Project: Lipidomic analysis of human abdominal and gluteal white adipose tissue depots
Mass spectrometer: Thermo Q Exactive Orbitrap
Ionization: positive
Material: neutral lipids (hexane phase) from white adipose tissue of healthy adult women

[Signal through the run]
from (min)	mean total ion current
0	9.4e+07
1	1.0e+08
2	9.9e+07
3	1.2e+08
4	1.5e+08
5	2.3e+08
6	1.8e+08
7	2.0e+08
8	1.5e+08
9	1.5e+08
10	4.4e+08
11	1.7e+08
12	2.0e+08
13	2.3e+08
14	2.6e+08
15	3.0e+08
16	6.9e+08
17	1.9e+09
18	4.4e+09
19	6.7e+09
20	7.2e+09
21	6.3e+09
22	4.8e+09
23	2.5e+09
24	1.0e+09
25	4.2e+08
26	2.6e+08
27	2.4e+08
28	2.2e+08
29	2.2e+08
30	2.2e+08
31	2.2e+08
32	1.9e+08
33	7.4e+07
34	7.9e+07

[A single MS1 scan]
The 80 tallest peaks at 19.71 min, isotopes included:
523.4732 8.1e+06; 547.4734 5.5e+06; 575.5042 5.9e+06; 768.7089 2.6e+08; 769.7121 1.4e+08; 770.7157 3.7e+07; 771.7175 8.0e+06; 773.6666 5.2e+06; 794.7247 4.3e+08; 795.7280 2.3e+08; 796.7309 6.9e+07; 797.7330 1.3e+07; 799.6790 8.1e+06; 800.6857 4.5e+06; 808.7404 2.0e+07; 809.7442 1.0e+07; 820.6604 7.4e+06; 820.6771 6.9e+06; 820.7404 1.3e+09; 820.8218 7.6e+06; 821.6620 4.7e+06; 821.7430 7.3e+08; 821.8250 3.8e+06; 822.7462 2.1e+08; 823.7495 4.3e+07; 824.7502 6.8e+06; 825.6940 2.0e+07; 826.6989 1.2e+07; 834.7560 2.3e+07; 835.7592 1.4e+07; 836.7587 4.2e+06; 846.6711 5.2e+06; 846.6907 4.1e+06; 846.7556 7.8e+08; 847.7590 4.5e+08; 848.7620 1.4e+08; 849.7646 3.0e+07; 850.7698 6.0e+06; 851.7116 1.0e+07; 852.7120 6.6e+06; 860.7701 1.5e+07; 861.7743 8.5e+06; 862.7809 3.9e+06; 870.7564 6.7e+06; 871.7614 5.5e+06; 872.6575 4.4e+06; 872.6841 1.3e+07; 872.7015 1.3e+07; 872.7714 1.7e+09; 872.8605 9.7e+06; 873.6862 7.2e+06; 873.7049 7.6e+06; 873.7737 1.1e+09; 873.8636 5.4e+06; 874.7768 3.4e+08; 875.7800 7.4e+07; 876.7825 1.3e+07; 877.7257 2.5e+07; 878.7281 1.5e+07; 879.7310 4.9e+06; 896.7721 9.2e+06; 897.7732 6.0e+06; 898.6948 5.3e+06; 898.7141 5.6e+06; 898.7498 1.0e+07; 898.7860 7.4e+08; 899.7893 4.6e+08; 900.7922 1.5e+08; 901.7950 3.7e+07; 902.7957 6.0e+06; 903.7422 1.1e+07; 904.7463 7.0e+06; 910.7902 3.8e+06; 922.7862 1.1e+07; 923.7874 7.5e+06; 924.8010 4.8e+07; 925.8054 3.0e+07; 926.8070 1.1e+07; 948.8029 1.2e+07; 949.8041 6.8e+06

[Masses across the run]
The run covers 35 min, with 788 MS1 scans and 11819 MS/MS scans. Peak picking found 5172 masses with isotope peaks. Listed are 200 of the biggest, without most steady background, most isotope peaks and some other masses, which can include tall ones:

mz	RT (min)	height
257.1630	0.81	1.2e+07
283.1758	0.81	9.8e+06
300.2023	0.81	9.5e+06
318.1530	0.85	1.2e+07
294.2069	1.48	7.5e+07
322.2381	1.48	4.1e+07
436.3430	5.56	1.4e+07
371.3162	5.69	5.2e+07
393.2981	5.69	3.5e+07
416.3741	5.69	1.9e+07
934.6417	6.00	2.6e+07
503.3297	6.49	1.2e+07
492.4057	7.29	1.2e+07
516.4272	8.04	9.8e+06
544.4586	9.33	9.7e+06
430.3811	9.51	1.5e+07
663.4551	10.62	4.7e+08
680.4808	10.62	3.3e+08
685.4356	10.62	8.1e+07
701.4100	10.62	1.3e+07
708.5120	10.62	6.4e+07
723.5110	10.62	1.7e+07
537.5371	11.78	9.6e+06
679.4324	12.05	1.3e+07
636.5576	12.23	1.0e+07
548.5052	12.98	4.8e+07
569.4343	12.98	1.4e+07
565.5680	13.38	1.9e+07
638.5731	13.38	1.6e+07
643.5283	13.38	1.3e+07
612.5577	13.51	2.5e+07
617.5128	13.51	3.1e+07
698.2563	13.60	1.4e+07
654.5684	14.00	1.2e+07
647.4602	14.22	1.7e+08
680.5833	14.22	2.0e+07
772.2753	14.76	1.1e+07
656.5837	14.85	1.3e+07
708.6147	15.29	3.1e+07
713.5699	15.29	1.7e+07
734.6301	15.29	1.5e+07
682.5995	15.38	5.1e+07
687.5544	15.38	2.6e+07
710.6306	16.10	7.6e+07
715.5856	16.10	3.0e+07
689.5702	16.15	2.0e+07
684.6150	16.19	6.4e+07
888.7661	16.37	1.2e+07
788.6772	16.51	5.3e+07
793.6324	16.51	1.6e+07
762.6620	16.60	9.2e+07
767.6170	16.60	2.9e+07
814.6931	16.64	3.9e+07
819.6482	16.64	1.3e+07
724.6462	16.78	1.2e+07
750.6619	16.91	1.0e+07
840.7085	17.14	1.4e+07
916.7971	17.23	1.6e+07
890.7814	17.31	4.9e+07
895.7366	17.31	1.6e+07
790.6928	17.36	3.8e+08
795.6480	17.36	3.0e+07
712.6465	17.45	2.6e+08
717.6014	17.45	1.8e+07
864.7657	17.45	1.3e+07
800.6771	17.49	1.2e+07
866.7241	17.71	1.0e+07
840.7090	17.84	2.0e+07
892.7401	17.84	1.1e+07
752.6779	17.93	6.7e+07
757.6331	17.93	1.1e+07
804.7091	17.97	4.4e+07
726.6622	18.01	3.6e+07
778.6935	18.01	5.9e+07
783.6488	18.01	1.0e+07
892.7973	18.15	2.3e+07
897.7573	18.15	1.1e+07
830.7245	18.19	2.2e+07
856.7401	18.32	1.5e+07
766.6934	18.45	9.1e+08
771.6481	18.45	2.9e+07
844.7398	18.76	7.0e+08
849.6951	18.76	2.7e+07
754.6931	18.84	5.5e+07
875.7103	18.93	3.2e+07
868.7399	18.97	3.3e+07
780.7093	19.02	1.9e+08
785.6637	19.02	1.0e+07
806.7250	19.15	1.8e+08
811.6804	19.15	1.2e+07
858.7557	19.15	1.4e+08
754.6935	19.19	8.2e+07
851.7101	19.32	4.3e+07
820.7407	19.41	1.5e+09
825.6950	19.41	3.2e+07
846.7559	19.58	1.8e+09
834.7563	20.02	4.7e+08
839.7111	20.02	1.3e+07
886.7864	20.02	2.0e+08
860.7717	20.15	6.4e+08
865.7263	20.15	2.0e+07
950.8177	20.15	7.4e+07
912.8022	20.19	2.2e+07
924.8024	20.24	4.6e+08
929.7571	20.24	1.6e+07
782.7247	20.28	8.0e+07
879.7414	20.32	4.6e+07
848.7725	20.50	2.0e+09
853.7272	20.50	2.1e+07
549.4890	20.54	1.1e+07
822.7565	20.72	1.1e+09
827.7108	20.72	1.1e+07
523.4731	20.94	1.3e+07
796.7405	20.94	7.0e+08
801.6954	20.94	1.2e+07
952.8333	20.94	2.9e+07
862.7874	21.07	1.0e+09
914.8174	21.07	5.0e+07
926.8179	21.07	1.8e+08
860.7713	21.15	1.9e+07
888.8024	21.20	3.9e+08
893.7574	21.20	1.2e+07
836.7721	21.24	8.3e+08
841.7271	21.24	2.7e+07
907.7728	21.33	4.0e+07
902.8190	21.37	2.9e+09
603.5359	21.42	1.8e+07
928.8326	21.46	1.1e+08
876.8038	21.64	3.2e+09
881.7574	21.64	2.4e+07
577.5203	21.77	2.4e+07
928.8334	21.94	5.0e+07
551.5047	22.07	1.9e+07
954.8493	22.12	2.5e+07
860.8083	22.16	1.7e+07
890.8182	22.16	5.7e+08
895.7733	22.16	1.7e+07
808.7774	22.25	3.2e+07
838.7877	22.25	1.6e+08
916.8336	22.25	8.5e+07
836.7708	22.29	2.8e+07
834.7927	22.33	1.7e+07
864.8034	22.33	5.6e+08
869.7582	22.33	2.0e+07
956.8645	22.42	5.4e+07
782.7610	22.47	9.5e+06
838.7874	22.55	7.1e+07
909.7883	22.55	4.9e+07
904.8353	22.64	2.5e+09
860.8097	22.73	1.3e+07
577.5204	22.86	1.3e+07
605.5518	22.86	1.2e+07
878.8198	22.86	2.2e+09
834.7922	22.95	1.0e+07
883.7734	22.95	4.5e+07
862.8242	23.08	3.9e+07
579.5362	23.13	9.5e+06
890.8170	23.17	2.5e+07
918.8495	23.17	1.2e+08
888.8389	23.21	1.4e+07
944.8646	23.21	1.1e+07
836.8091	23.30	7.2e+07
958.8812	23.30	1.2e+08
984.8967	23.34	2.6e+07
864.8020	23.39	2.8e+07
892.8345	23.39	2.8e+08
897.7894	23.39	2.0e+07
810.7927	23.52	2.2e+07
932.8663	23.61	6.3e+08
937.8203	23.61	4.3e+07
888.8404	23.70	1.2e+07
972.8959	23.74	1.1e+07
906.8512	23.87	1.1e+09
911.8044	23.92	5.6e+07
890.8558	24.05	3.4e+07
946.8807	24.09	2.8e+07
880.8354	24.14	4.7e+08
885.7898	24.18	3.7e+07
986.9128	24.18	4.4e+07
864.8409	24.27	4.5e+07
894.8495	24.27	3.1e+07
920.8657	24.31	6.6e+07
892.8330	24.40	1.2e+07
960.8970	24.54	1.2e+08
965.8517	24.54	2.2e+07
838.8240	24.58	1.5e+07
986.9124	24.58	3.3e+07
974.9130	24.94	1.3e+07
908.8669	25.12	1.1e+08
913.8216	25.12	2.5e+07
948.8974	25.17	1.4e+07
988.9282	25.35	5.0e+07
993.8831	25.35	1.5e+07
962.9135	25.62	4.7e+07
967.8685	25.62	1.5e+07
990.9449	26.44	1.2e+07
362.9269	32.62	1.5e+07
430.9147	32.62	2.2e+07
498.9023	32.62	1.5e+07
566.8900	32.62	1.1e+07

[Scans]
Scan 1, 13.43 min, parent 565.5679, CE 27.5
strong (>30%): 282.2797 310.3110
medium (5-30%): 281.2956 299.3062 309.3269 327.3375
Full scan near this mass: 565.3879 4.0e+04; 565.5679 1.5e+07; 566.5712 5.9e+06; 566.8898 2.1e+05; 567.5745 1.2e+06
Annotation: Likely N-[2-(hexadecanoylamino)ethyl]octadecanamide, CCCCCCCCCCCCCCCCCC(=O)NCCNC(=O)CCCCCCCCCCCCCCC or a close isomer (C36H72N2O2, [M+H]+). Class: Fatty Acyls.
Annotated peaks:
  327.3375 C20H43N2O+
  310.3110 C20H40NO+
  309.3269 C20H41N2+
  299.3062 C18H39N2O+
  282.2797 C18H36NO+
  281.2956 C18H37N2+

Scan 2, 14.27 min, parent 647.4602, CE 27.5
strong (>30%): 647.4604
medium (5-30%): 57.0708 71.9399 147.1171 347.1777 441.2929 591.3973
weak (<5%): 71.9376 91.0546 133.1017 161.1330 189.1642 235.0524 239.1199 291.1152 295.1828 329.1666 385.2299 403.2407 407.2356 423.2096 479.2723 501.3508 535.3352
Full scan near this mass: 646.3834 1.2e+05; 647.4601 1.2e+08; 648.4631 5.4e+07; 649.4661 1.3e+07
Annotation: [M+H]+ of C42H63O3P; best candidate, uncertain: Irgafos 168, CC(C)(C)c1ccc(OP(Oc2ccc(C(C)(C)C)cc2C(C)(C)C)Oc2ccc(C(C)(C)C)cc2C(C)(C)C)c(C(C)(C)C)c1. Class: Benzene and substituted derivatives.
Candidates for C42H63O3P [M+H]+, with the chance of each:
  Irgafos 168, CC(C)(C)c1ccc(OP(Oc2ccc(C(C)(C)C)cc2C(C)(C)C)Oc2ccc(C(C)(C)C)cc2C(C)(C)C)c(C(C)(C)C)c1, p=61%
  tris(3,5-ditert-butylphenyl) phosphite, CC(C)(C)c1cc(OP(Oc2cc(C(C)(C)C)cc(C(C)(C)C)c2)Oc2cc(C(C)(C)C)cc(C(C)(C)C)c2)cc(C(C)(C)C)c1, p=7%
  none of these, p=32%
Annotated peaks:
  647.4604 C42H64O3P+ (precursor)
  591.3973 C38H56O3P+ (loss of C4H8)
  535.3352 C34H48O3P+
  501.3508 C31H50O3P+
  479.2723 C30H40O3P+
  423.2096 C26H32O3P+
  403.2407 C24H36O3P+
  347.1777 C20H28O3P+
  291.1152 C16H20O3P+
  189.1642 C14H21+
  147.1171 C11H15+
  133.1017 C10H13+
  57.0708 C4H9+

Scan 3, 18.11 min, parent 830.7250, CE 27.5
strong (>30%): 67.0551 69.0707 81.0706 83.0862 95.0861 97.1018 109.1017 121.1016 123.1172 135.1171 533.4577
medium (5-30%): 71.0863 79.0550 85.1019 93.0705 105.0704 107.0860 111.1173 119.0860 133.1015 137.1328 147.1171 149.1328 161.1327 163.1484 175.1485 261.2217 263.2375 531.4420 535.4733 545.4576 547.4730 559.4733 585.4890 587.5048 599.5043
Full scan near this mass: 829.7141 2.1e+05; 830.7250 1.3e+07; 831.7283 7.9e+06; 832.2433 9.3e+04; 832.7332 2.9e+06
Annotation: Lipid: TG 49:4 (C52H92O6, [M+NH4]+).
Annotated peaks:
  599.5043 C39H67O4+
  587.5048 C38H67O4+
  585.4890 C38H65O4+
  559.4733 C36H63O4+
  547.4730 C35H63O4+
  545.4576 C35H61O4+
  535.4733 C34H63O4+
  533.4577 C34H61O4+
  531.4420 C34H59O4+
  263.2375 C18H31O+
  261.2217 C18H29O+
  175.1485 C13H19+
  163.1484 C12H19+
  161.1327 C12H17+
  147.1171 C11H15+
  133.1015 C10H13+
  119.0860 C9H11+
  111.1173 C8H15+
  109.1017 C8H13+
  107.0860 C8H11+
  105.0704 C8H9+
  97.1018 C7H13+
  95.0861 C7H11+
  93.0705 C7H9+
  85.1019 C6H13+
  83.0862 C6H11+
  81.0706 C6H9+
  79.0550 C6H7+
  71.0863 C5H11+
  69.0707 C5H9+
  67.0551 C5H7+

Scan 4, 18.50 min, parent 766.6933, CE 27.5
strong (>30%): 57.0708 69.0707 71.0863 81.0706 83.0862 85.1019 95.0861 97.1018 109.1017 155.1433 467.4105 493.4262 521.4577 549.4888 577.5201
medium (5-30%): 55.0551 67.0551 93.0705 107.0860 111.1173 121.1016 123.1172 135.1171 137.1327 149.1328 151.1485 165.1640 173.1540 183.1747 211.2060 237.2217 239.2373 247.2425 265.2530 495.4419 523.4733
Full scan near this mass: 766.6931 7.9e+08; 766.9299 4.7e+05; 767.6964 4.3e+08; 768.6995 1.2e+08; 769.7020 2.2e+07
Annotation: triacylglycerol; TG 44:1; C47H88O6; [M+NH4]+. Sum composition; the individual chains are not resolved.
Annotated peaks:
  577.5201 C37H69O4+
  549.4888 C35H65O4+
  523.4733 C33H63O4+
  521.4577 C33H61O4+
  495.4419 C31H59O4+
  493.4262 C31H57O4+
  467.4105 C29H55O4+
  265.2530 C18H33O+
  247.2425 C18H31+
  239.2373 C16H31O+
  237.2217 C16H29O+
  211.2060 C14H27O+
  183.1747 C12H23O+
  173.1540 C10H21O2+
  165.1640 C12H21+
  155.1433 C10H19O+
  151.1485 C11H19+
  111.1173 C8H15+
  109.1017 C8H13+
  107.0860 C8H11+
  97.1018 C7H13+
  95.0861 C7H11+
  93.0705 C7H9+
  85.1019 C6H13+
  83.0862 C6H11+
  81.0706 C6H9+
  71.0863 C5H11+
  69.0707 C5H9+
  67.0551 C5H7+
  57.0708 C4H9+
  55.0551 C4H7+

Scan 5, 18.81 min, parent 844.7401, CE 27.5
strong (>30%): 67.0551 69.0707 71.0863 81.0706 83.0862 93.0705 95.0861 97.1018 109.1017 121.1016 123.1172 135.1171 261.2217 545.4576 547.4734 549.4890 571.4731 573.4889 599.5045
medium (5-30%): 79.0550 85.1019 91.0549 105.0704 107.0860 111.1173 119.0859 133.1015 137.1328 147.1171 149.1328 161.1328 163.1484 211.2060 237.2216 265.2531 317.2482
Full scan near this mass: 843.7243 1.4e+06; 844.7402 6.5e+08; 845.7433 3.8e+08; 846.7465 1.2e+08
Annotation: triacylglycerol; TG 50:4; C53H94O6; [M+NH4]+.
Annotated peaks:
  599.5045 C39H67O4+
  573.4889 C37H65O4+
  571.4731 C37H63O4+
  549.4890 C35H65O4+
  547.4734 C35H63O4+
  545.4576 C35H61O4+
  317.2482 C21H33O2+
  265.2531 C18H33O+
  261.2217 C18H29O+
  237.2216 C16H29O+
  211.2060 C14H27O+
  163.1484 C12H19+
  161.1328 C12H17+
  147.1171 C11H15+
  133.1015 C10H13+
  119.0859 C9H11+
  111.1173 C8H15+
  109.1017 C8H13+
  107.0860 C8H11+
  105.0704 C8H9+
  97.1018 C7H13+
  95.0861 C7H11+
  93.0705 C7H9+
  91.0549 C7H7+
  85.1019 C6H13+
  83.0862 C6H11+
  81.0706 C6H9+
  79.0550 C6H7+
  71.0863 C5H11+
  69.0707 C5H9+
  67.0551 C5H7+

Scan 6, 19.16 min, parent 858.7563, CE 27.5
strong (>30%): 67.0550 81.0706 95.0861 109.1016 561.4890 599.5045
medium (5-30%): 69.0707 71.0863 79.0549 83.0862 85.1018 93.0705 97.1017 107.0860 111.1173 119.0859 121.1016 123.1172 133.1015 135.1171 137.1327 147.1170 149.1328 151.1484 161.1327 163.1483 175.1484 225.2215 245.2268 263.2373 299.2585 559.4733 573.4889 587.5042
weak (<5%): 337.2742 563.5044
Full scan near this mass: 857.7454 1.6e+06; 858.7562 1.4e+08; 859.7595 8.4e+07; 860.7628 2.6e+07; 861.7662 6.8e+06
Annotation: triacylglycerol; TG 51:4; C54H96O6; [M+NH4]+.
Annotated peaks:
  599.5045 C39H67O4+
  587.5042 C38H67O4+
  573.4889 C37H65O4+
  563.5044 C36H67O4+
  561.4890 C36H65O4+
  559.4733 C36H63O4+
  337.2742 C21H37O3+
  299.2585 C18H35O3+
  263.2373 C18H31O+
  245.2268 C18H29+
  225.2215 C15H29O+
  175.1484 C13H19+
  163.1483 C12H19+
  161.1327 C12H17+
  151.1484 C11H19+
  147.1170 C11H15+
  133.1015 C10H13+
  119.0859 C9H11+
  111.1173 C8H15+
  109.1016 C8H13+
  107.0860 C8H11+
  97.1017 C7H13+
  95.0861 C7H11+
  93.0705 C7H9+
  85.1018 C6H13+
  83.0862 C6H11+
  81.0706 C6H9+
  79.0549 C6H7+
  71.0863 C5H11+
  69.0707 C5H9+
  67.0550 C5H7+

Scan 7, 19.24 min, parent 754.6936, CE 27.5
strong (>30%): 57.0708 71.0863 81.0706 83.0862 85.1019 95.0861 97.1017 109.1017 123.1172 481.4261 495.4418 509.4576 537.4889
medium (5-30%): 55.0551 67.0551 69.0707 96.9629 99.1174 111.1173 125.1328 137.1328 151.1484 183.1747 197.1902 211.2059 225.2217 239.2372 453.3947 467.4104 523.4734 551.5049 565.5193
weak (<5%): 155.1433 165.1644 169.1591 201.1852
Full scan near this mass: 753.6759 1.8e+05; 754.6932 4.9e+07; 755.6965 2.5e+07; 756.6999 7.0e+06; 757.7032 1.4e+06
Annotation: [M+NH4]+ of TG 43:0, C46H88O6 (rule-based lipid annotation). Sum composition; the individual chains are not resolved.
Annotated peaks:
  551.5049 C35H67O4+
  537.4889 C34H65O4+
  523.4734 C33H63O4+
  509.4576 C32H61O4+
  495.4418 C31H59O4+
  481.4261 C30H57O4+
  467.4104 C29H55O4+
  453.3947 C28H53O4+
  239.2372 C16H31O+
  225.2217 C15H29O+
  211.2059 C14H27O+
  197.1902 C13H25O+
  183.1747 C12H23O+
  165.1644 C12H21+
  155.1433 C10H19O+
  151.1484 C11H19+
  125.1328 C9H17+
  111.1173 C8H15+
  109.1017 C8H13+
  99.1174 C7H15+
  97.1017 C7H13+
  95.0861 C7H11+
  85.1019 C6H13+
  83.0862 C6H11+
  81.0706 C6H9+
  71.0863 C5H11+
  69.0707 C5H9+
  67.0551 C5H7+
  57.0708 C4H9+
  55.0551 C4H7+

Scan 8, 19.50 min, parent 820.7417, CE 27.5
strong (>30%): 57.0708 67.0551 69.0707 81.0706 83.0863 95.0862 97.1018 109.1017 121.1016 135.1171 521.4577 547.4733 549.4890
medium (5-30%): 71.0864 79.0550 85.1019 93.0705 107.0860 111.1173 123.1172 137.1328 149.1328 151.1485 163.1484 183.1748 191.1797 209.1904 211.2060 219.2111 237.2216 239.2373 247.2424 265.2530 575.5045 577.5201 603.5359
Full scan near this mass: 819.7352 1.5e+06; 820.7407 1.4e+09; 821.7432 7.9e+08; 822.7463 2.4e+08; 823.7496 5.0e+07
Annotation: [M+NH4]+ of TG 48:2, C51H94O6 (rule-based lipid annotation).
Annotated peaks:
  603.5359 C39H71O4+
  577.5201 C37H69O4+
  575.5045 C37H67O4+
  549.4890 C35H65O4+
  547.4733 C35H63O4+
  521.4577 C33H61O4+
  265.2530 C18H33O+
  247.2424 C18H31+
  239.2373 C16H31O+
  237.2216 C16H29O+
  219.2111 C16H27+
  211.2060 C14H27O+
  209.1904 C14H25O+
  191.1797 C14H23+
  183.1748 C12H23O+
  163.1484 C12H19+
  151.1485 C11H19+
  111.1173 C8H15+
  109.1017 C8H13+
  107.0860 C8H11+
  97.1018 C7H13+
  95.0862 C7H11+
  93.0705 C7H9+
  85.1019 C6H13+
  83.0863 C6H11+
  81.0706 C6H9+
  79.0550 C6H7+
  71.0864 C5H11+
  69.0707 C5H9+
  67.0551 C5H7+
  57.0708 C4H9+

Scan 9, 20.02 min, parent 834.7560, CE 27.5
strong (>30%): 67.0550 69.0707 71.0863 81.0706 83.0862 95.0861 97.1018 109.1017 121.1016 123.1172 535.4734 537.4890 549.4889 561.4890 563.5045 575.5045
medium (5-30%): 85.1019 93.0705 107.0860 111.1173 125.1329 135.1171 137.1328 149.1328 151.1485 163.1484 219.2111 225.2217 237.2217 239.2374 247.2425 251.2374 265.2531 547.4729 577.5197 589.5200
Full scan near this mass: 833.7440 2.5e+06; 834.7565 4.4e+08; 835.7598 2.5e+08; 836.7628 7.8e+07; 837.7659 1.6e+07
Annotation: Level 3: TG 49:2 | C52H96O6 | [M+NH4]+. Only the total of carbons and double bonds is known.
Annotated peaks:
  589.5200 C38H69O4+
  575.5045 C37H67O4+
  563.5045 C36H67O4+
  561.4890 C36H65O4+
  549.4889 C35H65O4+
  547.4729 C35H63O4+
  537.4890 C34H65O4+
  535.4734 C34H63O4+
  265.2531 C18H33O+
  251.2374 C17H31O+
  247.2425 C18H31+
  239.2374 C16H31O+
  237.2217 C16H29O+
  225.2217 C15H29O+
  219.2111 C16H27+
  163.1484 C12H19+
  151.1485 C11H19+
  125.1329 C9H17+
  111.1173 C8H15+
  109.1017 C8H13+
  107.0860 C8H11+
  97.1018 C7H13+
  95.0861 C7H11+
  93.0705 C7H9+
  85.1019 C6H13+
  83.0862 C6H11+
  81.0706 C6H9+
  71.0863 C5H11+
  69.0707 C5H9+
  67.0550 C5H7+

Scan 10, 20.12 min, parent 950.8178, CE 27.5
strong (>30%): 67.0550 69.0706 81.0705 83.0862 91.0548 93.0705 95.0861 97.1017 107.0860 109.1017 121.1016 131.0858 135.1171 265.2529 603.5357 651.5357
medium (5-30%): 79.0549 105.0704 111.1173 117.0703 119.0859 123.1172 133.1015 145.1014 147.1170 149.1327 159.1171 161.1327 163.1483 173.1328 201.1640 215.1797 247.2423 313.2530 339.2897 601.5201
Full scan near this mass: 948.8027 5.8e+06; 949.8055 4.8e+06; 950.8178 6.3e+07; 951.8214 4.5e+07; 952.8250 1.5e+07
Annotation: Level 3: TG 58:7 | C61H104O6 | [M+NH4]+.
Annotated peaks:
  651.5357 C43H71O4+
  603.5357 C39H71O4+
  601.5201 C39H69O4+
  265.2529 C18H33O+
  247.2423 C18H31+
  215.1797 C16H23+
  201.1640 C15H21+
  173.1328 C13H17+
  163.1483 C12H19+
  161.1327 C12H17+
  159.1171 C12H15+
  147.1170 C11H15+
  145.1014 C11H13+
  133.1015 C10H13+
  131.0858 C10H11+
  119.0859 C9H11+
  117.0703 C9H9+
  111.1173 C8H15+
  109.1017 C8H13+
  107.0860 C8H11+
  105.0704 C8H9+
  97.1017 C7H13+
  95.0861 C7H11+
  93.0705 C7H9+
  91.0548 C7H7+
  83.0862 C6H11+
  81.0705 C6H9+
  79.0549 C6H7+
  69.0706 C5H9+
  67.0550 C5H7+

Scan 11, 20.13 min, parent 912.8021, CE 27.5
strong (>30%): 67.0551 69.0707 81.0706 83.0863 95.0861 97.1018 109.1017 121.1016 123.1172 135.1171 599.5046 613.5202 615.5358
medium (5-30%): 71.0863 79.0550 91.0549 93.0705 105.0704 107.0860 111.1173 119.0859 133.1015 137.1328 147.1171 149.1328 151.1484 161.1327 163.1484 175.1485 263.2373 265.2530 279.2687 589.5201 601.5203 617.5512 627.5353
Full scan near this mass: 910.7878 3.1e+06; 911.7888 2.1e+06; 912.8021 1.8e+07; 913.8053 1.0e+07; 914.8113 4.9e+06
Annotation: triacylglycerol; TG 55:5; C58H102O6; [M+NH4]+. Only the total of carbons and double bonds is known.
Annotated peaks:
  617.5512 C40H73O4+
  615.5358 C40H71O4+
  613.5202 C40H69O4+
  601.5203 C39H69O4+
  599.5046 C39H67O4+
  589.5201 C38H69O4+
  279.2687 C19H35O+
  265.2530 C18H33O+
  263.2373 C18H31O+
  175.1485 C13H19+
  163.1484 C12H19+
  161.1327 C12H17+
  151.1484 C11H19+
  147.1171 C11H15+
  133.1015 C10H13+
  119.0859 C9H11+
  111.1173 C8H15+
  109.1017 C8H13+
  107.0860 C8H11+
  105.0704 C8H9+
  97.1018 C7H13+
  95.0861 C7H11+
  93.0705 C7H9+
  91.0549 C7H7+
  83.0863 C6H11+
  81.0706 C6H9+
  79.0550 C6H7+
  71.0863 C5H11+
  69.0707 C5H9+
  67.0551 C5H7+

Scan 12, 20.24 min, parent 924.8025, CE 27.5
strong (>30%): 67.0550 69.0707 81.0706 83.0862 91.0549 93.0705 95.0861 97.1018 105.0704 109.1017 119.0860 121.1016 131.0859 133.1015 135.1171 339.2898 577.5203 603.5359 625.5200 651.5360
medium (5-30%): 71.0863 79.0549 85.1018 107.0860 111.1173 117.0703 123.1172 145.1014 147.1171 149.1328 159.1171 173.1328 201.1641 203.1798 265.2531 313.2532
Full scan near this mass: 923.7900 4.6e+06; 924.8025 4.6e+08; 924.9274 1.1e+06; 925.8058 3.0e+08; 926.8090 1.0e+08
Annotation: Level 3: TG 56:6 | C59H102O6 | [M+NH4]+.
Annotated peaks:
  651.5360 C43H71O4+
  625.5200 C41H69O4+
  603.5359 C39H71O4+
  577.5203 C37H69O4+
  339.2898 C21H39O3+
  313.2532 C22H33O+
  265.2531 C18H33O+
  203.1798 C15H23+
  201.1641 C15H21+
  173.1328 C13H17+
  159.1171 C12H15+
  147.1171 C11H15+
  145.1014 C11H13+
  133.1015 C10H13+
  131.0859 C10H11+
  119.0860 C9H11+
  117.0703 C9H9+
  111.1173 C8H15+
  109.1017 C8H13+
  107.0860 C8H11+
  105.0704 C8H9+
  97.1018 C7H13+
  95.0861 C7H11+
  93.0705 C7H9+
  91.0549 C7H7+
  85.1018 C6H13+
  83.0862 C6H11+
  81.0706 C6H9+
  79.0549 C6H7+
  71.0863 C5H11+
  69.0707 C5H9+
  67.0550 C5H7+

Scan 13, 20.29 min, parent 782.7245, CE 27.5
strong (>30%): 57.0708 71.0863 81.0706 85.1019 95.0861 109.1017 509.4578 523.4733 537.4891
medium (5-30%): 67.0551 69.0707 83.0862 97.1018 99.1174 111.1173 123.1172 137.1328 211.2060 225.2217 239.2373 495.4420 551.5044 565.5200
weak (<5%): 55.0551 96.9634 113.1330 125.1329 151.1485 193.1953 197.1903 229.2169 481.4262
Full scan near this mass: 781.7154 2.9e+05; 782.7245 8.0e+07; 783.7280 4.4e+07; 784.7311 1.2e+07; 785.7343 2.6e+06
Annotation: Level 3: TG 45:0 | C48H92O6 | [M+NH4]+.
Annotated peaks:
  565.5200 C36H69O4+
  551.5044 C35H67O4+
  537.4891 C34H65O4+
  523.4733 C33H63O4+
  509.4578 C32H61O4+
  495.4420 C31H59O4+
  239.2373 C16H31O+
  225.2217 C15H29O+
  211.2060 C14H27O+
  151.1485 C11H19+
  125.1329 C9H17+
  111.1173 C8H15+
  109.1017 C8H13+
  99.1174 C7H15+
  97.1018 C7H13+
  95.0861 C7H11+
  85.1019 C6H13+
  83.0862 C6H11+
  81.0706 C6H9+
  71.0863 C5H11+
  69.0707 C5H9+
  67.0551 C5H7+
  57.0708 C4H9+
  55.0551 C4H7+

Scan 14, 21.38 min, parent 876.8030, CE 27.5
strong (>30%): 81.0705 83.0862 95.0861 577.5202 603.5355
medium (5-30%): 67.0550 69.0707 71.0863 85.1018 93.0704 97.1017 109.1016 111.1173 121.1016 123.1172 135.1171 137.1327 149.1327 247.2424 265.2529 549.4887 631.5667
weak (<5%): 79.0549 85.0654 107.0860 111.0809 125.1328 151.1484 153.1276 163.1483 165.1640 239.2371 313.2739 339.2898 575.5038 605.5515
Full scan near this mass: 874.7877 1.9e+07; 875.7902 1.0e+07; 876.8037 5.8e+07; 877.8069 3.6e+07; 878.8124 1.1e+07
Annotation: triacylglycerol; TG 52:2; C55H102O6; [M+NH4]+.
Annotated peaks:
  603.5355 C39H71O4+
  577.5202 C37H69O4+
  549.4887 C35H65O4+
  265.2529 C18H33O+
  247.2424 C18H31+
  151.1484 C11H19+
  111.1173 C8H15+
  109.1016 C8H13+
  107.0860 C8H11+
  97.1017 C7H13+
  95.0861 C7H11+
  93.0704 C7H9+
  85.1018 C6H13+
  83.0862 C6H11+
  81.0705 C6H9+
  71.0863 C5H11+
  69.0707 C5H9+
  67.0550 C5H7+

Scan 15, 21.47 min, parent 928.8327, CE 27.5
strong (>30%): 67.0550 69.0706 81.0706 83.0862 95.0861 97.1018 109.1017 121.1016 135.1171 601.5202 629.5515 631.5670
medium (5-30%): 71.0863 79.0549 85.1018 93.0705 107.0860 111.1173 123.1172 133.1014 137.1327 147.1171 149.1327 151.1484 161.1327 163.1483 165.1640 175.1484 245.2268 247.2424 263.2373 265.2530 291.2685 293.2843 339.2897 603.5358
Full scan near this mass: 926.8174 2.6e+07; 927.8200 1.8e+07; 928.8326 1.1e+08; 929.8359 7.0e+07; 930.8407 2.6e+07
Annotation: [M+NH4]+ of TG 56:4, C59H106O6 (rule-based lipid annotation).
Annotated peaks:
  631.5670 C41H75O4+
  629.5515 C41H73O4+
  603.5358 C39H71O4+
  601.5202 C39H69O4+
  293.2843 C20H37O+
  265.2530 C18H33O+
  263.2373 C18H31O+
  247.2424 C18H31+
  245.2268 C18H29+
  175.1484 C13H19+
  165.1640 C12H21+
  163.1483 C12H19+
  161.1327 C12H17+
  151.1484 C11H19+
  147.1171 C11H15+
  133.1014 C10H13+
  111.1173 C8H15+
  109.1017 C8H13+
  107.0860 C8H11+
  97.1018 C7H13+
  95.0861 C7H11+
  93.0705 C7H9+
  85.1018 C6H13+
  83.0862 C6H11+
  81.0706 C6H9+
  79.0549 C6H7+
  71.0863 C5H11+
  69.0706 C5H9+
  67.0550 C5H7+

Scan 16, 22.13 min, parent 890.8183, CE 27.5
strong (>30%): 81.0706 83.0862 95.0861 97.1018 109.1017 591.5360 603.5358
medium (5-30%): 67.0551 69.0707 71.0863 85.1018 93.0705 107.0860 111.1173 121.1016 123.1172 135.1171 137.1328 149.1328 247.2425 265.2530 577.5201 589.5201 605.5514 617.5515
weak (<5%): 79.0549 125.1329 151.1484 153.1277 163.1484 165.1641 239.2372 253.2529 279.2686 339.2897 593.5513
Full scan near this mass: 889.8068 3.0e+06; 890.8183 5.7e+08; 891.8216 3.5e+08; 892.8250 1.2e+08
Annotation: triacylglycerol; TG 53:2; C56H104O6; [M+NH4]+.
Annotated peaks:
  617.5515 C40H73O4+
  605.5514 C39H73O4+
  603.5358 C39H71O4+
  591.5360 C38H71O4+
  589.5201 C38H69O4+
  577.5201 C37H69O4+
  265.2530 C18H33O+
  253.2529 C17H33O+
  247.2425 C18H31+
  165.1641 C12H21+
  151.1484 C11H19+
  111.1173 C8H15+
  109.1017 C8H13+
  107.0860 C8H11+
  97.1018 C7H13+
  95.0861 C7H11+
  93.0705 C7H9+
  85.1018 C6H13+
  83.0862 C6H11+
  81.0706 C6H9+
  71.0863 C5H11+
  69.0707 C5H9+
  67.0551 C5H7+

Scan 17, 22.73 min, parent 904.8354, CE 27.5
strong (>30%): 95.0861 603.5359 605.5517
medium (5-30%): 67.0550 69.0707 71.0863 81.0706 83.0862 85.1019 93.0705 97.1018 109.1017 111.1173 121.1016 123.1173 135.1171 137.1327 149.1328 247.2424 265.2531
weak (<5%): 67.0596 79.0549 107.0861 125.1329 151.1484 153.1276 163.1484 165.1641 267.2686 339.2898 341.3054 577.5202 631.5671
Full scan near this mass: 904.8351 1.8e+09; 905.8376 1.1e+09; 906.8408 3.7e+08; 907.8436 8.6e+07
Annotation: Level 3: TG 54:2 | C57H106O6 | [M+NH4]+. Sum composition; the individual chains are not resolved.
Annotated peaks:
  605.5517 C39H73O4+
  603.5359 C39H71O4+
  339.2898 C21H39O3+
  267.2686 C18H35O+
  265.2531 C18H33O+
  247.2424 C18H31+
  165.1641 C12H21+
  151.1484 C11H19+
  111.1173 C8H15+
  109.1017 C8H13+
  107.0861 C8H11+
  97.1018 C7H13+
  95.0861 C7H11+
  93.0705 C7H9+
  85.1019 C6H13+
  83.0862 C6H11+
  81.0706 C6H9+
  71.0863 C5H11+
  69.0707 C5H9+
  67.0550 C5H7+

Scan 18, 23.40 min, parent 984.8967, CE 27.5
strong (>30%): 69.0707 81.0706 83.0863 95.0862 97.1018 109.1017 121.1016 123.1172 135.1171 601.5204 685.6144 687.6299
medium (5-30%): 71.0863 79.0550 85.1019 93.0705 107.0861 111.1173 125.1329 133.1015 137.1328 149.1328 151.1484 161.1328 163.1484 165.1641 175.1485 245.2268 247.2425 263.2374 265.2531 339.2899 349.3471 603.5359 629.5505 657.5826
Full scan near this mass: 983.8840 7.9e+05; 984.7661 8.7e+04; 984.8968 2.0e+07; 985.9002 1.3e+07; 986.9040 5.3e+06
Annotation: triacylglycerol; TG 60:4; C63H114O6; [M+NH4]+. Sum composition; the individual chains are not resolved.
Annotated peaks:
  687.6299 C45H83O4+
  685.6144 C45H81O4+
  657.5826 C43H77O4+
  603.5359 C39H71O4+
  601.5204 C39H69O4+
  349.3471 C24H45O+
  339.2899 C21H39O3+
  265.2531 C18H33O+
  263.2374 C18H31O+
  247.2425 C18H31+
  245.2268 C18H29+
  175.1485 C13H19+
  165.1641 C12H21+
  163.1484 C12H19+
  161.1328 C12H17+
  151.1484 C11H19+
  133.1015 C10H13+
  125.1329 C9H17+
  111.1173 C8H15+
  109.1017 C8H13+
  107.0861 C8H11+
  97.1018 C7H13+
  95.0862 C7H11+
  93.0705 C7H9+
  85.1019 C6H13+
  83.0863 C6H11+
  81.0706 C6H9+
  79.0550 C6H7+
  71.0863 C5H11+
  69.0707 C5H9+

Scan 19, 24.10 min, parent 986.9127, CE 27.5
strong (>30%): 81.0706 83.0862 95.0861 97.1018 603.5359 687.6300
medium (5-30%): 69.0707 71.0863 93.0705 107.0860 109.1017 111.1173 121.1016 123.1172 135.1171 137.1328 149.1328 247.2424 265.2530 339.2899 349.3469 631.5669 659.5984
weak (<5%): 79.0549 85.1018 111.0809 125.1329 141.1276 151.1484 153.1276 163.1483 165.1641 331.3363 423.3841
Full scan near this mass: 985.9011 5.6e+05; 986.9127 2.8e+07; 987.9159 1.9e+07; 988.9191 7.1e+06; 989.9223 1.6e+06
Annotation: triacylglycerol; TG 60:3; C63H116O6; [M+NH4]+. Only the total of carbons and double bonds is known.
Annotated peaks:
  687.6300 C45H83O4+
  659.5984 C43H79O4+
  631.5669 C41H75O4+
  603.5359 C39H71O4+
  349.3469 C24H45O+
  339.2899 C21H39O3+
  265.2530 C18H33O+
  247.2424 C18H31+
  163.1483 C12H19+
  151.1484 C11H19+
  111.1173 C8H15+
  109.1017 C8H13+
  107.0860 C8H11+
  97.1018 C7H13+
  95.0861 C7H11+
  93.0705 C7H9+
  85.1018 C6H13+
  83.0862 C6H11+
  81.0706 C6H9+
  71.0863 C5H11+
  69.0707 C5H9+

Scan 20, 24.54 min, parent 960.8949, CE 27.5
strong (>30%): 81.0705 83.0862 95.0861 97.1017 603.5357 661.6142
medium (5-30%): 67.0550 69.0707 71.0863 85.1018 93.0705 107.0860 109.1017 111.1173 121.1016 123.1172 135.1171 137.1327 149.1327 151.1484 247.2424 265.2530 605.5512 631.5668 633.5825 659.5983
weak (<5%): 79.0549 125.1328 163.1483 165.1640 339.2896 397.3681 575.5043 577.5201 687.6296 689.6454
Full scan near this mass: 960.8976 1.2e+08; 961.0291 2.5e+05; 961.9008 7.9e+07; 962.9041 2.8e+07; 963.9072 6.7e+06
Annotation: Level 3: TG 58:2 | C61H114O6 | [M+NH4]+. Sum composition; the individual chains are not resolved.
Annotated peaks:
  661.6142 C43H81O4+
  659.5983 C43H79O4+
  633.5825 C41H77O4+
  631.5668 C41H75O4+
  605.5512 C39H73O4+
  603.5357 C39H71O4+
  575.5043 C37H67O4+
  265.2530 C18H33O+
  247.2424 C18H31+
  151.1484 C11H19+
  125.1328 C9H17+
  111.1173 C8H15+
  109.1017 C8H13+
  107.0860 C8H11+
  97.1017 C7H13+
  95.0861 C7H11+
  93.0705 C7H9+
  85.1018 C6H13+
  83.0862 C6H11+
  81.0705 C6H9+
  71.0863 C5H11+
  69.0707 C5H9+
  67.0550 C5H7+

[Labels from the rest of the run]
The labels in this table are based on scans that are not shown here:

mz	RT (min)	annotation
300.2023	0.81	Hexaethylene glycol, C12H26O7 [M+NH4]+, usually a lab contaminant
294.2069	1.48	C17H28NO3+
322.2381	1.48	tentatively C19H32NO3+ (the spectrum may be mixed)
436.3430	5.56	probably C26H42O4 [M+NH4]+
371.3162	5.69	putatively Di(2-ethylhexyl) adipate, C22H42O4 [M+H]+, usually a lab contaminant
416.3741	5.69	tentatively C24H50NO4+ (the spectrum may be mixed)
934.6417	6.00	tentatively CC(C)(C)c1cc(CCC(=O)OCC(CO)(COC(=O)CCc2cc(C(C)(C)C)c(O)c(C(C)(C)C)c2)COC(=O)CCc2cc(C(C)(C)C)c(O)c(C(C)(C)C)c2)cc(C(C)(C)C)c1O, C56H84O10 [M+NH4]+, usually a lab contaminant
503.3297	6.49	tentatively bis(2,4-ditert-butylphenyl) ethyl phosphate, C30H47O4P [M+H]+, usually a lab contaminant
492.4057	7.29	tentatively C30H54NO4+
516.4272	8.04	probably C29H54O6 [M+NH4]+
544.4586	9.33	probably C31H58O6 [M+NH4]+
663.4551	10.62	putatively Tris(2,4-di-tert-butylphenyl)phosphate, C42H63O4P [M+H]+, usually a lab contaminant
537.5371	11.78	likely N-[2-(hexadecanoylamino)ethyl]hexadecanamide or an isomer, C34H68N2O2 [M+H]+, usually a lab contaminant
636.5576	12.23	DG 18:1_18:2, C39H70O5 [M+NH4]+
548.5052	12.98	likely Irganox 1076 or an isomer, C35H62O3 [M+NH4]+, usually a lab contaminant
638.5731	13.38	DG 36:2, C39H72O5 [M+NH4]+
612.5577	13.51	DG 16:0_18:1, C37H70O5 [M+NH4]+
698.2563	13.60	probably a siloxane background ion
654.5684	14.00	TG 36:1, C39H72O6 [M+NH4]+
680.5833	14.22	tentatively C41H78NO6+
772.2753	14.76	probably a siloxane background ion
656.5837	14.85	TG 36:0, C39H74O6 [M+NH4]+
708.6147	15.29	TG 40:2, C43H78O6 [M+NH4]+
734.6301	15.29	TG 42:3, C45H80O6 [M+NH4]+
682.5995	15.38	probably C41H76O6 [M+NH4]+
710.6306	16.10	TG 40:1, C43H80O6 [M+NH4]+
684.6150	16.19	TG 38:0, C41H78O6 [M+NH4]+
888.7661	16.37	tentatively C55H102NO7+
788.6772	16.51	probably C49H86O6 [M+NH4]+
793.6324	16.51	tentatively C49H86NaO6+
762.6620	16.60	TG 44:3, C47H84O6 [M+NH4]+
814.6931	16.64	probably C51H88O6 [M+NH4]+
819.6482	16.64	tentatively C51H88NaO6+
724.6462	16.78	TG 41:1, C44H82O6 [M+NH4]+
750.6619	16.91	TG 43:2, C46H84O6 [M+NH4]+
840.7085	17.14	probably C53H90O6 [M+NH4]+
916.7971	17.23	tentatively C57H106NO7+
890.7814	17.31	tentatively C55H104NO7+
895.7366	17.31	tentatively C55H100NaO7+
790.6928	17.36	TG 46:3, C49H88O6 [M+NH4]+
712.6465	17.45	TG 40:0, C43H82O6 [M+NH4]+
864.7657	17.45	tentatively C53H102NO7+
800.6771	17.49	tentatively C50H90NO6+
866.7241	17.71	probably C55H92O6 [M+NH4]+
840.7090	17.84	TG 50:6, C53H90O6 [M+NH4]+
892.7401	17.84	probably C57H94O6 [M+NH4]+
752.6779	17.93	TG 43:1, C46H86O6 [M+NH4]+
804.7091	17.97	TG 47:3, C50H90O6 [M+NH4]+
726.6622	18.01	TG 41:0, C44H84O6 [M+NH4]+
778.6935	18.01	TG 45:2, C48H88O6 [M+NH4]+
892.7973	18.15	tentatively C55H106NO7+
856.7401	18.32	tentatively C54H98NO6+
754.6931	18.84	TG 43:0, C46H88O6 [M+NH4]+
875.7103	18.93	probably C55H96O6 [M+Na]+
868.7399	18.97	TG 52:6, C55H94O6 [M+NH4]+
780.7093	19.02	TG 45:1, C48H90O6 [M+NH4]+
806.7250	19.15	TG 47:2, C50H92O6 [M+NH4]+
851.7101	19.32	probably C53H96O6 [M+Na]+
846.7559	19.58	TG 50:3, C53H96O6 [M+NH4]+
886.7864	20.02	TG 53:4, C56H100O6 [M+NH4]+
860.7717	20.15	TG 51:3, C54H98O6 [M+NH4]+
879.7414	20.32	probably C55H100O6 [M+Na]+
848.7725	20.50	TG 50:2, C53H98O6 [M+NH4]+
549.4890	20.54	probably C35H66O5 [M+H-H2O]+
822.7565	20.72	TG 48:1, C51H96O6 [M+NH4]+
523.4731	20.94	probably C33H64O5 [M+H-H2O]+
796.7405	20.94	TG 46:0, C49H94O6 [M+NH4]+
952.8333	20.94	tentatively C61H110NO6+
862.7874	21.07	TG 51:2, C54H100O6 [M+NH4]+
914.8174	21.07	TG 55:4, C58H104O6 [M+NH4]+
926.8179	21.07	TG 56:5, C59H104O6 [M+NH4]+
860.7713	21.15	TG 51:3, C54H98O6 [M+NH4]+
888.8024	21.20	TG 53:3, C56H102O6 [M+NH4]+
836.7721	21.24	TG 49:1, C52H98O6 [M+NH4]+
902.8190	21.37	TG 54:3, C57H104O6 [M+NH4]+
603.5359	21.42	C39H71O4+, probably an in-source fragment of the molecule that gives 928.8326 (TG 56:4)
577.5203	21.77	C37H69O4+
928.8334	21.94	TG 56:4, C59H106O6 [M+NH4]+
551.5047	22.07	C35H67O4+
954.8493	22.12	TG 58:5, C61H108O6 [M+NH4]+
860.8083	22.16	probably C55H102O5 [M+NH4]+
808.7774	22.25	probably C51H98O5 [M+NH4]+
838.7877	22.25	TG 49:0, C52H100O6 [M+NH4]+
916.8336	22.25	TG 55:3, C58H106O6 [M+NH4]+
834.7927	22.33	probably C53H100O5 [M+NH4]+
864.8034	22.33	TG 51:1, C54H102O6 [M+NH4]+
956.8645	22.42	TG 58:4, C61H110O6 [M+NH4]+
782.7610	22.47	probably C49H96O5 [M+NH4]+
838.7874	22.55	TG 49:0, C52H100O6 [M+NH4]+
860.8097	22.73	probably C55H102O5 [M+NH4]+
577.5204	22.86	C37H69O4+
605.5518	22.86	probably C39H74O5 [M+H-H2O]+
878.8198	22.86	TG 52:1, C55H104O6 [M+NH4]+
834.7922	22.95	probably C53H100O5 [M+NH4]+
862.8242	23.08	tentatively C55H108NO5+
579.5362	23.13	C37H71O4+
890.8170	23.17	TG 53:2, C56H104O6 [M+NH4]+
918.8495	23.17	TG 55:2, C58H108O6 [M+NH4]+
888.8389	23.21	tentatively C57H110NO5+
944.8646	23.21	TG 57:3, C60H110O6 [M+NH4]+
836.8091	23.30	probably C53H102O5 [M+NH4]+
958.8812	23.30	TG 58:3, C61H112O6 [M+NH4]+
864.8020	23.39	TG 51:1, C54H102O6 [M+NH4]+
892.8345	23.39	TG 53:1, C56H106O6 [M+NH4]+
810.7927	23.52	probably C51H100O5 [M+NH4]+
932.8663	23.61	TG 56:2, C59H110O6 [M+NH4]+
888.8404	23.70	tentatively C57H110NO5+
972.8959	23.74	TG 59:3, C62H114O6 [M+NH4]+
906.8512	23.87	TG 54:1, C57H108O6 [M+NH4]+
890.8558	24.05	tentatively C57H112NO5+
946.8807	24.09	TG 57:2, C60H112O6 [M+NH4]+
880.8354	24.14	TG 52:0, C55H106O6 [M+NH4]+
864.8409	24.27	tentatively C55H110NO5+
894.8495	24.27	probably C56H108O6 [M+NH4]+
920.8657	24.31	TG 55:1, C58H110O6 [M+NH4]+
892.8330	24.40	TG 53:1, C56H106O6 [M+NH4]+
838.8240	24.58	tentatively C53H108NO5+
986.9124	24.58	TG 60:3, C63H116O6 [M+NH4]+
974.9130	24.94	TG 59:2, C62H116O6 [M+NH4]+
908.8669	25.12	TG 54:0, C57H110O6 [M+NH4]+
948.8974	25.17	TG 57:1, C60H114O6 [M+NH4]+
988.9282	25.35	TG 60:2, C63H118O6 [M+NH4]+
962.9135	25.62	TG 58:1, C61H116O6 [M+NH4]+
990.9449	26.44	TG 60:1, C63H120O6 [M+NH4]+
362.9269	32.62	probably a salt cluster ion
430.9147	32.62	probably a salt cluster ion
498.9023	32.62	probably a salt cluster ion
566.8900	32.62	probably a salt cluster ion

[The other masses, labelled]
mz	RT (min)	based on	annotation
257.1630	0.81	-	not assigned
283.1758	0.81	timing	probably [M+H]+ of the molecule that gives 300.2023 (Hexaethylene glycol), usually a lab contaminant
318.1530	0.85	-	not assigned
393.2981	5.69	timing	probably [M+Na]+ of the molecule that gives 371.3162 (putatively Di(2-ethylhexyl) adipate), usually a lab contaminant
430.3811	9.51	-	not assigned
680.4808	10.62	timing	probably [M+NH4]+ of the molecule that gives 663.4551 (putatively Tris(2,4-di-tert-butylphenyl)phosphate), usually a lab contaminant
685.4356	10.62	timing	probably [M+Na]+ of the molecule that gives 663.4551 (putatively Tris(2,4-di-tert-butylphenyl)phosphate), usually a lab contaminant
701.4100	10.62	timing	probably [M+K]+ of the molecule that gives 663.4551 (putatively Tris(2,4-di-tert-butylphenyl)phosphate), usually a lab contaminant
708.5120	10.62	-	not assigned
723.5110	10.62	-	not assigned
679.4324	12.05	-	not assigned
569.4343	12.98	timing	probably [M+K]+ of the molecule that gives 548.5052 (likely Irganox 1076 or an isomer), usually a lab contaminant
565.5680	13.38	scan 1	likely N-[2-(hexadecanoylamino)ethyl]octadecanamide or an isomer, C36H72N2O2 [M+H]+, usually a lab contaminant
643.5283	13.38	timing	probably [M+Na]+ of the molecule that gives 638.5731 (DG 36:2)
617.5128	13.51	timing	probably [M+Na]+ of the molecule that gives 612.5577 (DG 16:0_18:1)
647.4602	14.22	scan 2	tentatively Irgafos 168, C42H63O3P [M+H]+, usually a lab contaminant
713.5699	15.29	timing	probably [M+Na]+ of the molecule that gives 708.6147 (TG 40:2)
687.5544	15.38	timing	probably [M+Na]+ of the molecule that gives 682.5995 (C41H76O6)
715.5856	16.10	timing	probably [M+Na]+ of the molecule that gives 710.6306 (TG 40:1)
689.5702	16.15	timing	probably [M+Na]+ of the molecule that gives 684.6150 (TG 38:0)
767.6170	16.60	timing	probably [M+Na]+ of the molecule that gives 762.6620 (TG 44:3)
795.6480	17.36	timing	probably [M+Na]+ of the molecule that gives 790.6928 (TG 46:3)
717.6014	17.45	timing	probably [M+Na]+ of the molecule that gives 712.6465 (TG 40:0)
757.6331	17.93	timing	probably [M+Na]+ of the molecule that gives 752.6779 (TG 43:1)
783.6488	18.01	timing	probably [M+Na]+ of the molecule that gives 778.6935 (TG 45:2)
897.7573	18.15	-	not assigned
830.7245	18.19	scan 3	TG 49:4, C52H92O6 [M+NH4]+
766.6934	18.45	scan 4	TG 44:1, C47H88O6 [M+NH4]+
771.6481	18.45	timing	probably [M+Na]+ of the molecule that gives 766.6934 (TG 44:1)
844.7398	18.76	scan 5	TG 50:4, C53H94O6 [M+NH4]+
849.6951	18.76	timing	probably [M+Na]+ of the molecule that gives 844.7398 (TG 50:4)
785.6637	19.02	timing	probably [M+Na]+ of the molecule that gives 780.7093 (TG 45:1)
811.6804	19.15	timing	probably [M+Na]+ of the molecule that gives 806.7250 (TG 47:2)
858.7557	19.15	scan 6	TG 51:4, C54H96O6 [M+NH4]+
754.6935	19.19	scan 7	TG 43:0, C46H88O6 [M+NH4]+
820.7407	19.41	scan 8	TG 48:2, C51H94O6 [M+NH4]+
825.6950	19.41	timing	probably [M+Na]+ of the molecule that gives 820.7407 (TG 48:2)
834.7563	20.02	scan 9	TG 49:2, C52H96O6 [M+NH4]+
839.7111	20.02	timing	probably [M+Na]+ of the molecule that gives 834.7563 (TG 49:2)
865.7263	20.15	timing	probably [M+Na]+ of the molecule that gives 860.7717 (TG 51:3)
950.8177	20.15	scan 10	TG 58:7, C61H104O6 [M+NH4]+
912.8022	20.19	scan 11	TG 55:5, C58H102O6 [M+NH4]+
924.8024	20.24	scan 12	TG 56:6, C59H102O6 [M+NH4]+
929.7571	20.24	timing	probably [M+Na]+ of the molecule that gives 924.8024 (TG 56:6)
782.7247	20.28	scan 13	TG 45:0, C48H92O6 [M+NH4]+
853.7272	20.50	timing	probably [M+Na]+ of the molecule that gives 848.7725 (TG 50:2)
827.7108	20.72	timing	probably [M+Na]+ of the molecule that gives 822.7565 (TG 48:1)
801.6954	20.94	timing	probably [M+Na]+ of the molecule that gives 796.7405 (TG 46:0)
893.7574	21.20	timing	probably [M+Na]+ of the molecule that gives 888.8024 (TG 53:3)
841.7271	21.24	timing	probably [M+Na]+ of the molecule that gives 836.7721 (TG 49:1)
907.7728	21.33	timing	probably [M+Na]+ of the molecule that gives 902.8190 (TG 54:3)
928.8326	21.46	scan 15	TG 56:4, C59H106O6 [M+NH4]+
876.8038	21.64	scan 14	TG 52:2, C55H102O6 [M+NH4]+
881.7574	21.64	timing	probably [M+Na]+ of the molecule that gives 876.8038 (TG 52:2)
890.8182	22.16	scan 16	TG 53:2, C56H104O6 [M+NH4]+
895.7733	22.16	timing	probably [M+Na]+ of the molecule that gives 890.8182 (TG 53:2)
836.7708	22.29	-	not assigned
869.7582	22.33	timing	probably [M+Na]+ of the molecule that gives 864.8034 (TG 51:1)
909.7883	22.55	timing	probably [M+Na]+ of the molecule that gives 904.8353 (TG 54:2)
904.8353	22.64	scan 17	TG 54:2, C57H106O6 [M+NH4]+
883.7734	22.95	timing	probably [M+Na]+ of the molecule that gives 878.8198 (TG 52:1)
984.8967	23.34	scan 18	TG 60:4, C63H114O6 [M+NH4]+
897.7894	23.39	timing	probably [M+Na]+ of the molecule that gives 892.8345 (TG 53:1)
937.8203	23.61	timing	probably [M+Na]+ of the molecule that gives 932.8663 (TG 56:2)
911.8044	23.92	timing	probably [M+Na]+ of the molecule that gives 906.8512 (TG 54:1)
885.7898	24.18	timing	probably [M+Na]+ of the molecule that gives 880.8354 (TG 52:0)
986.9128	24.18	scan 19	TG 60:3, C63H116O6 [M+NH4]+
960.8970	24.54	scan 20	TG 58:2, C61H114O6 [M+NH4]+
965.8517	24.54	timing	probably [M+Na]+ of the molecule that gives 960.8970 (TG 58:2)
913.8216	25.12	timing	probably [M+Na]+ of the molecule that gives 908.8669 (TG 54:0)
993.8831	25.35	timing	probably [M+Na]+ of the molecule that gives 988.9282 (TG 60:2)
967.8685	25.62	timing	probably [M+Na]+ of the molecule that gives 962.9135 (TG 58:1)

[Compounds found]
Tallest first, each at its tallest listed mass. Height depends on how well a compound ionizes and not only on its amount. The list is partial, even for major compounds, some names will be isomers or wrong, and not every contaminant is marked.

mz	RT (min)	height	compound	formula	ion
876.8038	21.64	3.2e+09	TG 52:2	C55H102O6	[M+NH4]+
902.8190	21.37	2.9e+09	TG 54:3	C57H104O6	[M+NH4]+
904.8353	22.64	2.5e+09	TG 54:2	C57H106O6	[M+NH4]+
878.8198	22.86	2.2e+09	TG 52:1	C55H104O6	[M+NH4]+
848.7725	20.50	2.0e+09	TG 50:2	C53H98O6	[M+NH4]+
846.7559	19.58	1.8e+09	TG 50:3	C53H96O6	[M+NH4]+
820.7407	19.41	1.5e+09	TG 48:2	C51H94O6	[M+NH4]+
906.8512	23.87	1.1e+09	TG 54:1	C57H108O6	[M+NH4]+
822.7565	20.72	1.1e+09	TG 48:1	C51H96O6	[M+NH4]+
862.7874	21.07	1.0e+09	TG 51:2	C54H100O6	[M+NH4]+
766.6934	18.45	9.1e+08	TG 44:1	C47H88O6	[M+NH4]+
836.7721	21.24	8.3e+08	TG 49:1	C52H98O6	[M+NH4]+
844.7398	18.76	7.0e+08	TG 50:4	C53H94O6	[M+NH4]+
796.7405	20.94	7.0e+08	TG 46:0	C49H94O6	[M+NH4]+
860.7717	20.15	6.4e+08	TG 51:3	C54H98O6	[M+NH4]+
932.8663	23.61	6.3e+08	TG 56:2	C59H110O6	[M+NH4]+
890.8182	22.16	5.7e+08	TG 53:2	C56H104O6	[M+NH4]+
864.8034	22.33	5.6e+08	TG 51:1	C54H102O6	[M+NH4]+
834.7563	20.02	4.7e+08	TG 49:2	C52H96O6	[M+NH4]+
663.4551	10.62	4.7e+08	putatively Tris(2,4-di-tert-butylphenyl)phosphate, usually a lab contaminant	C42H63O4P	[M+H]+
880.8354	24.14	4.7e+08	TG 52:0	C55H106O6	[M+NH4]+
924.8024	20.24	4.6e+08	TG 56:6	C59H102O6	[M+NH4]+
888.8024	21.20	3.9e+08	TG 53:3	C56H102O6	[M+NH4]+
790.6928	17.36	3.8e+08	TG 46:3	C49H88O6	[M+NH4]+
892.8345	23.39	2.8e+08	TG 53:1	C56H106O6	[M+NH4]+
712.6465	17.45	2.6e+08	TG 40:0	C43H82O6	[M+NH4]+
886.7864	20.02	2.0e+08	TG 53:4	C56H100O6	[M+NH4]+
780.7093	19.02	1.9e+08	TG 45:1	C48H90O6	[M+NH4]+
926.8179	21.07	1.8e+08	TG 56:5	C59H104O6	[M+NH4]+
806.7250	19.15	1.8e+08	TG 47:2	C50H92O6	[M+NH4]+
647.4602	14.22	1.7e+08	tentatively Irgafos 168, usually a lab contaminant	C42H63O3P	[M+H]+
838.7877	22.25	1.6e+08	TG 49:0	C52H100O6	[M+NH4]+
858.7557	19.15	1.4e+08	TG 51:4	C54H96O6	[M+NH4]+
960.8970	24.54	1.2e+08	TG 58:2	C61H114O6	[M+NH4]+
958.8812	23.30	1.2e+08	TG 58:3	C61H112O6	[M+NH4]+
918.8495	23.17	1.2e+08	TG 55:2	C58H108O6	[M+NH4]+
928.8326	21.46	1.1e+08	TG 56:4	C59H106O6	[M+NH4]+
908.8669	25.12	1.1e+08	TG 54:0	C57H110O6	[M+NH4]+
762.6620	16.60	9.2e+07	TG 44:3	C47H84O6	[M+NH4]+
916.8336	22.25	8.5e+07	TG 55:3	C58H106O6	[M+NH4]+
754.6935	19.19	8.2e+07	TG 43:0	C46H88O6	[M+NH4]+
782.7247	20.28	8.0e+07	TG 45:0	C48H92O6	[M+NH4]+
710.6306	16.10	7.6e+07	TG 40:1	C43H80O6	[M+NH4]+
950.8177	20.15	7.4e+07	TG 58:7	C61H104O6	[M+NH4]+
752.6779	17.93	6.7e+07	TG 43:1	C46H86O6	[M+NH4]+
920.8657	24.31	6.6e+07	TG 55:1	C58H110O6	[M+NH4]+
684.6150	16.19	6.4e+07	TG 38:0	C41H78O6	[M+NH4]+
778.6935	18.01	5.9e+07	TG 45:2	C48H88O6	[M+NH4]+
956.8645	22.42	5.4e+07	TG 58:4	C61H110O6	[M+NH4]+
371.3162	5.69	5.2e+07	putatively Di(2-ethylhexyl) adipate, usually a lab contaminant	C22H42O4	[M+H]+
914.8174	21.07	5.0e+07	TG 55:4	C58H104O6	[M+NH4]+
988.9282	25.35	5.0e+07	TG 60:2	C63H118O6	[M+NH4]+
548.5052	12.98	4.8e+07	likely Irganox 1076 or an isomer, usually a lab contaminant	C35H62O3	[M+NH4]+
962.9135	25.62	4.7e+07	TG 58:1	C61H116O6	[M+NH4]+
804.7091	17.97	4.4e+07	TG 47:3	C50H90O6	[M+NH4]+
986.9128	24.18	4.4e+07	TG 60:3	C63H116O6	[M+NH4]+
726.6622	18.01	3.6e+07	TG 41:0	C44H84O6	[M+NH4]+
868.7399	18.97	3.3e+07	TG 52:6	C55H94O6	[M+NH4]+
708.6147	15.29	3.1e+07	TG 40:2	C43H78O6	[M+NH4]+
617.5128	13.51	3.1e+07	DG 16:0_18:1	C37H70O5	probably [M+Na]+
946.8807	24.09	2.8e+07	TG 57:2	C60H112O6	[M+NH4]+
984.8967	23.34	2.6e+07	TG 60:4	C63H114O6	[M+NH4]+
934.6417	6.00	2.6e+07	tentatively CC(C)(C)c1cc(CCC(=O)OCC(CO)(COC(=O)CCc2cc(C(C)(C)C)c(O)c(C(C)(C)C)c2)COC(=O)CCc2cc(C(C)(C)C)c(O)c(C(C)(C)C)c2)cc(C(C)(C)C)c1O, usually a lab contaminant	C56H84O10	[M+NH4]+
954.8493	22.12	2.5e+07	TG 58:5	C61H108O6	[M+NH4]+
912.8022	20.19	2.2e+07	TG 55:5	C58H102O6	[M+NH4]+
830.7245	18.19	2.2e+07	TG 49:4	C52H92O6	[M+NH4]+
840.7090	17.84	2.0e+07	TG 50:6	C53H90O6	[M+NH4]+
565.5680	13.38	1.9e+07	likely N-[2-(hexadecanoylamino)ethyl]octadecanamide or an isomer, usually a lab contaminant	C36H72N2O2	[M+H]+
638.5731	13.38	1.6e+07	DG 36:2	C39H72O5	[M+NH4]+
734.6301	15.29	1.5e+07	TG 42:3	C45H80O6	[M+NH4]+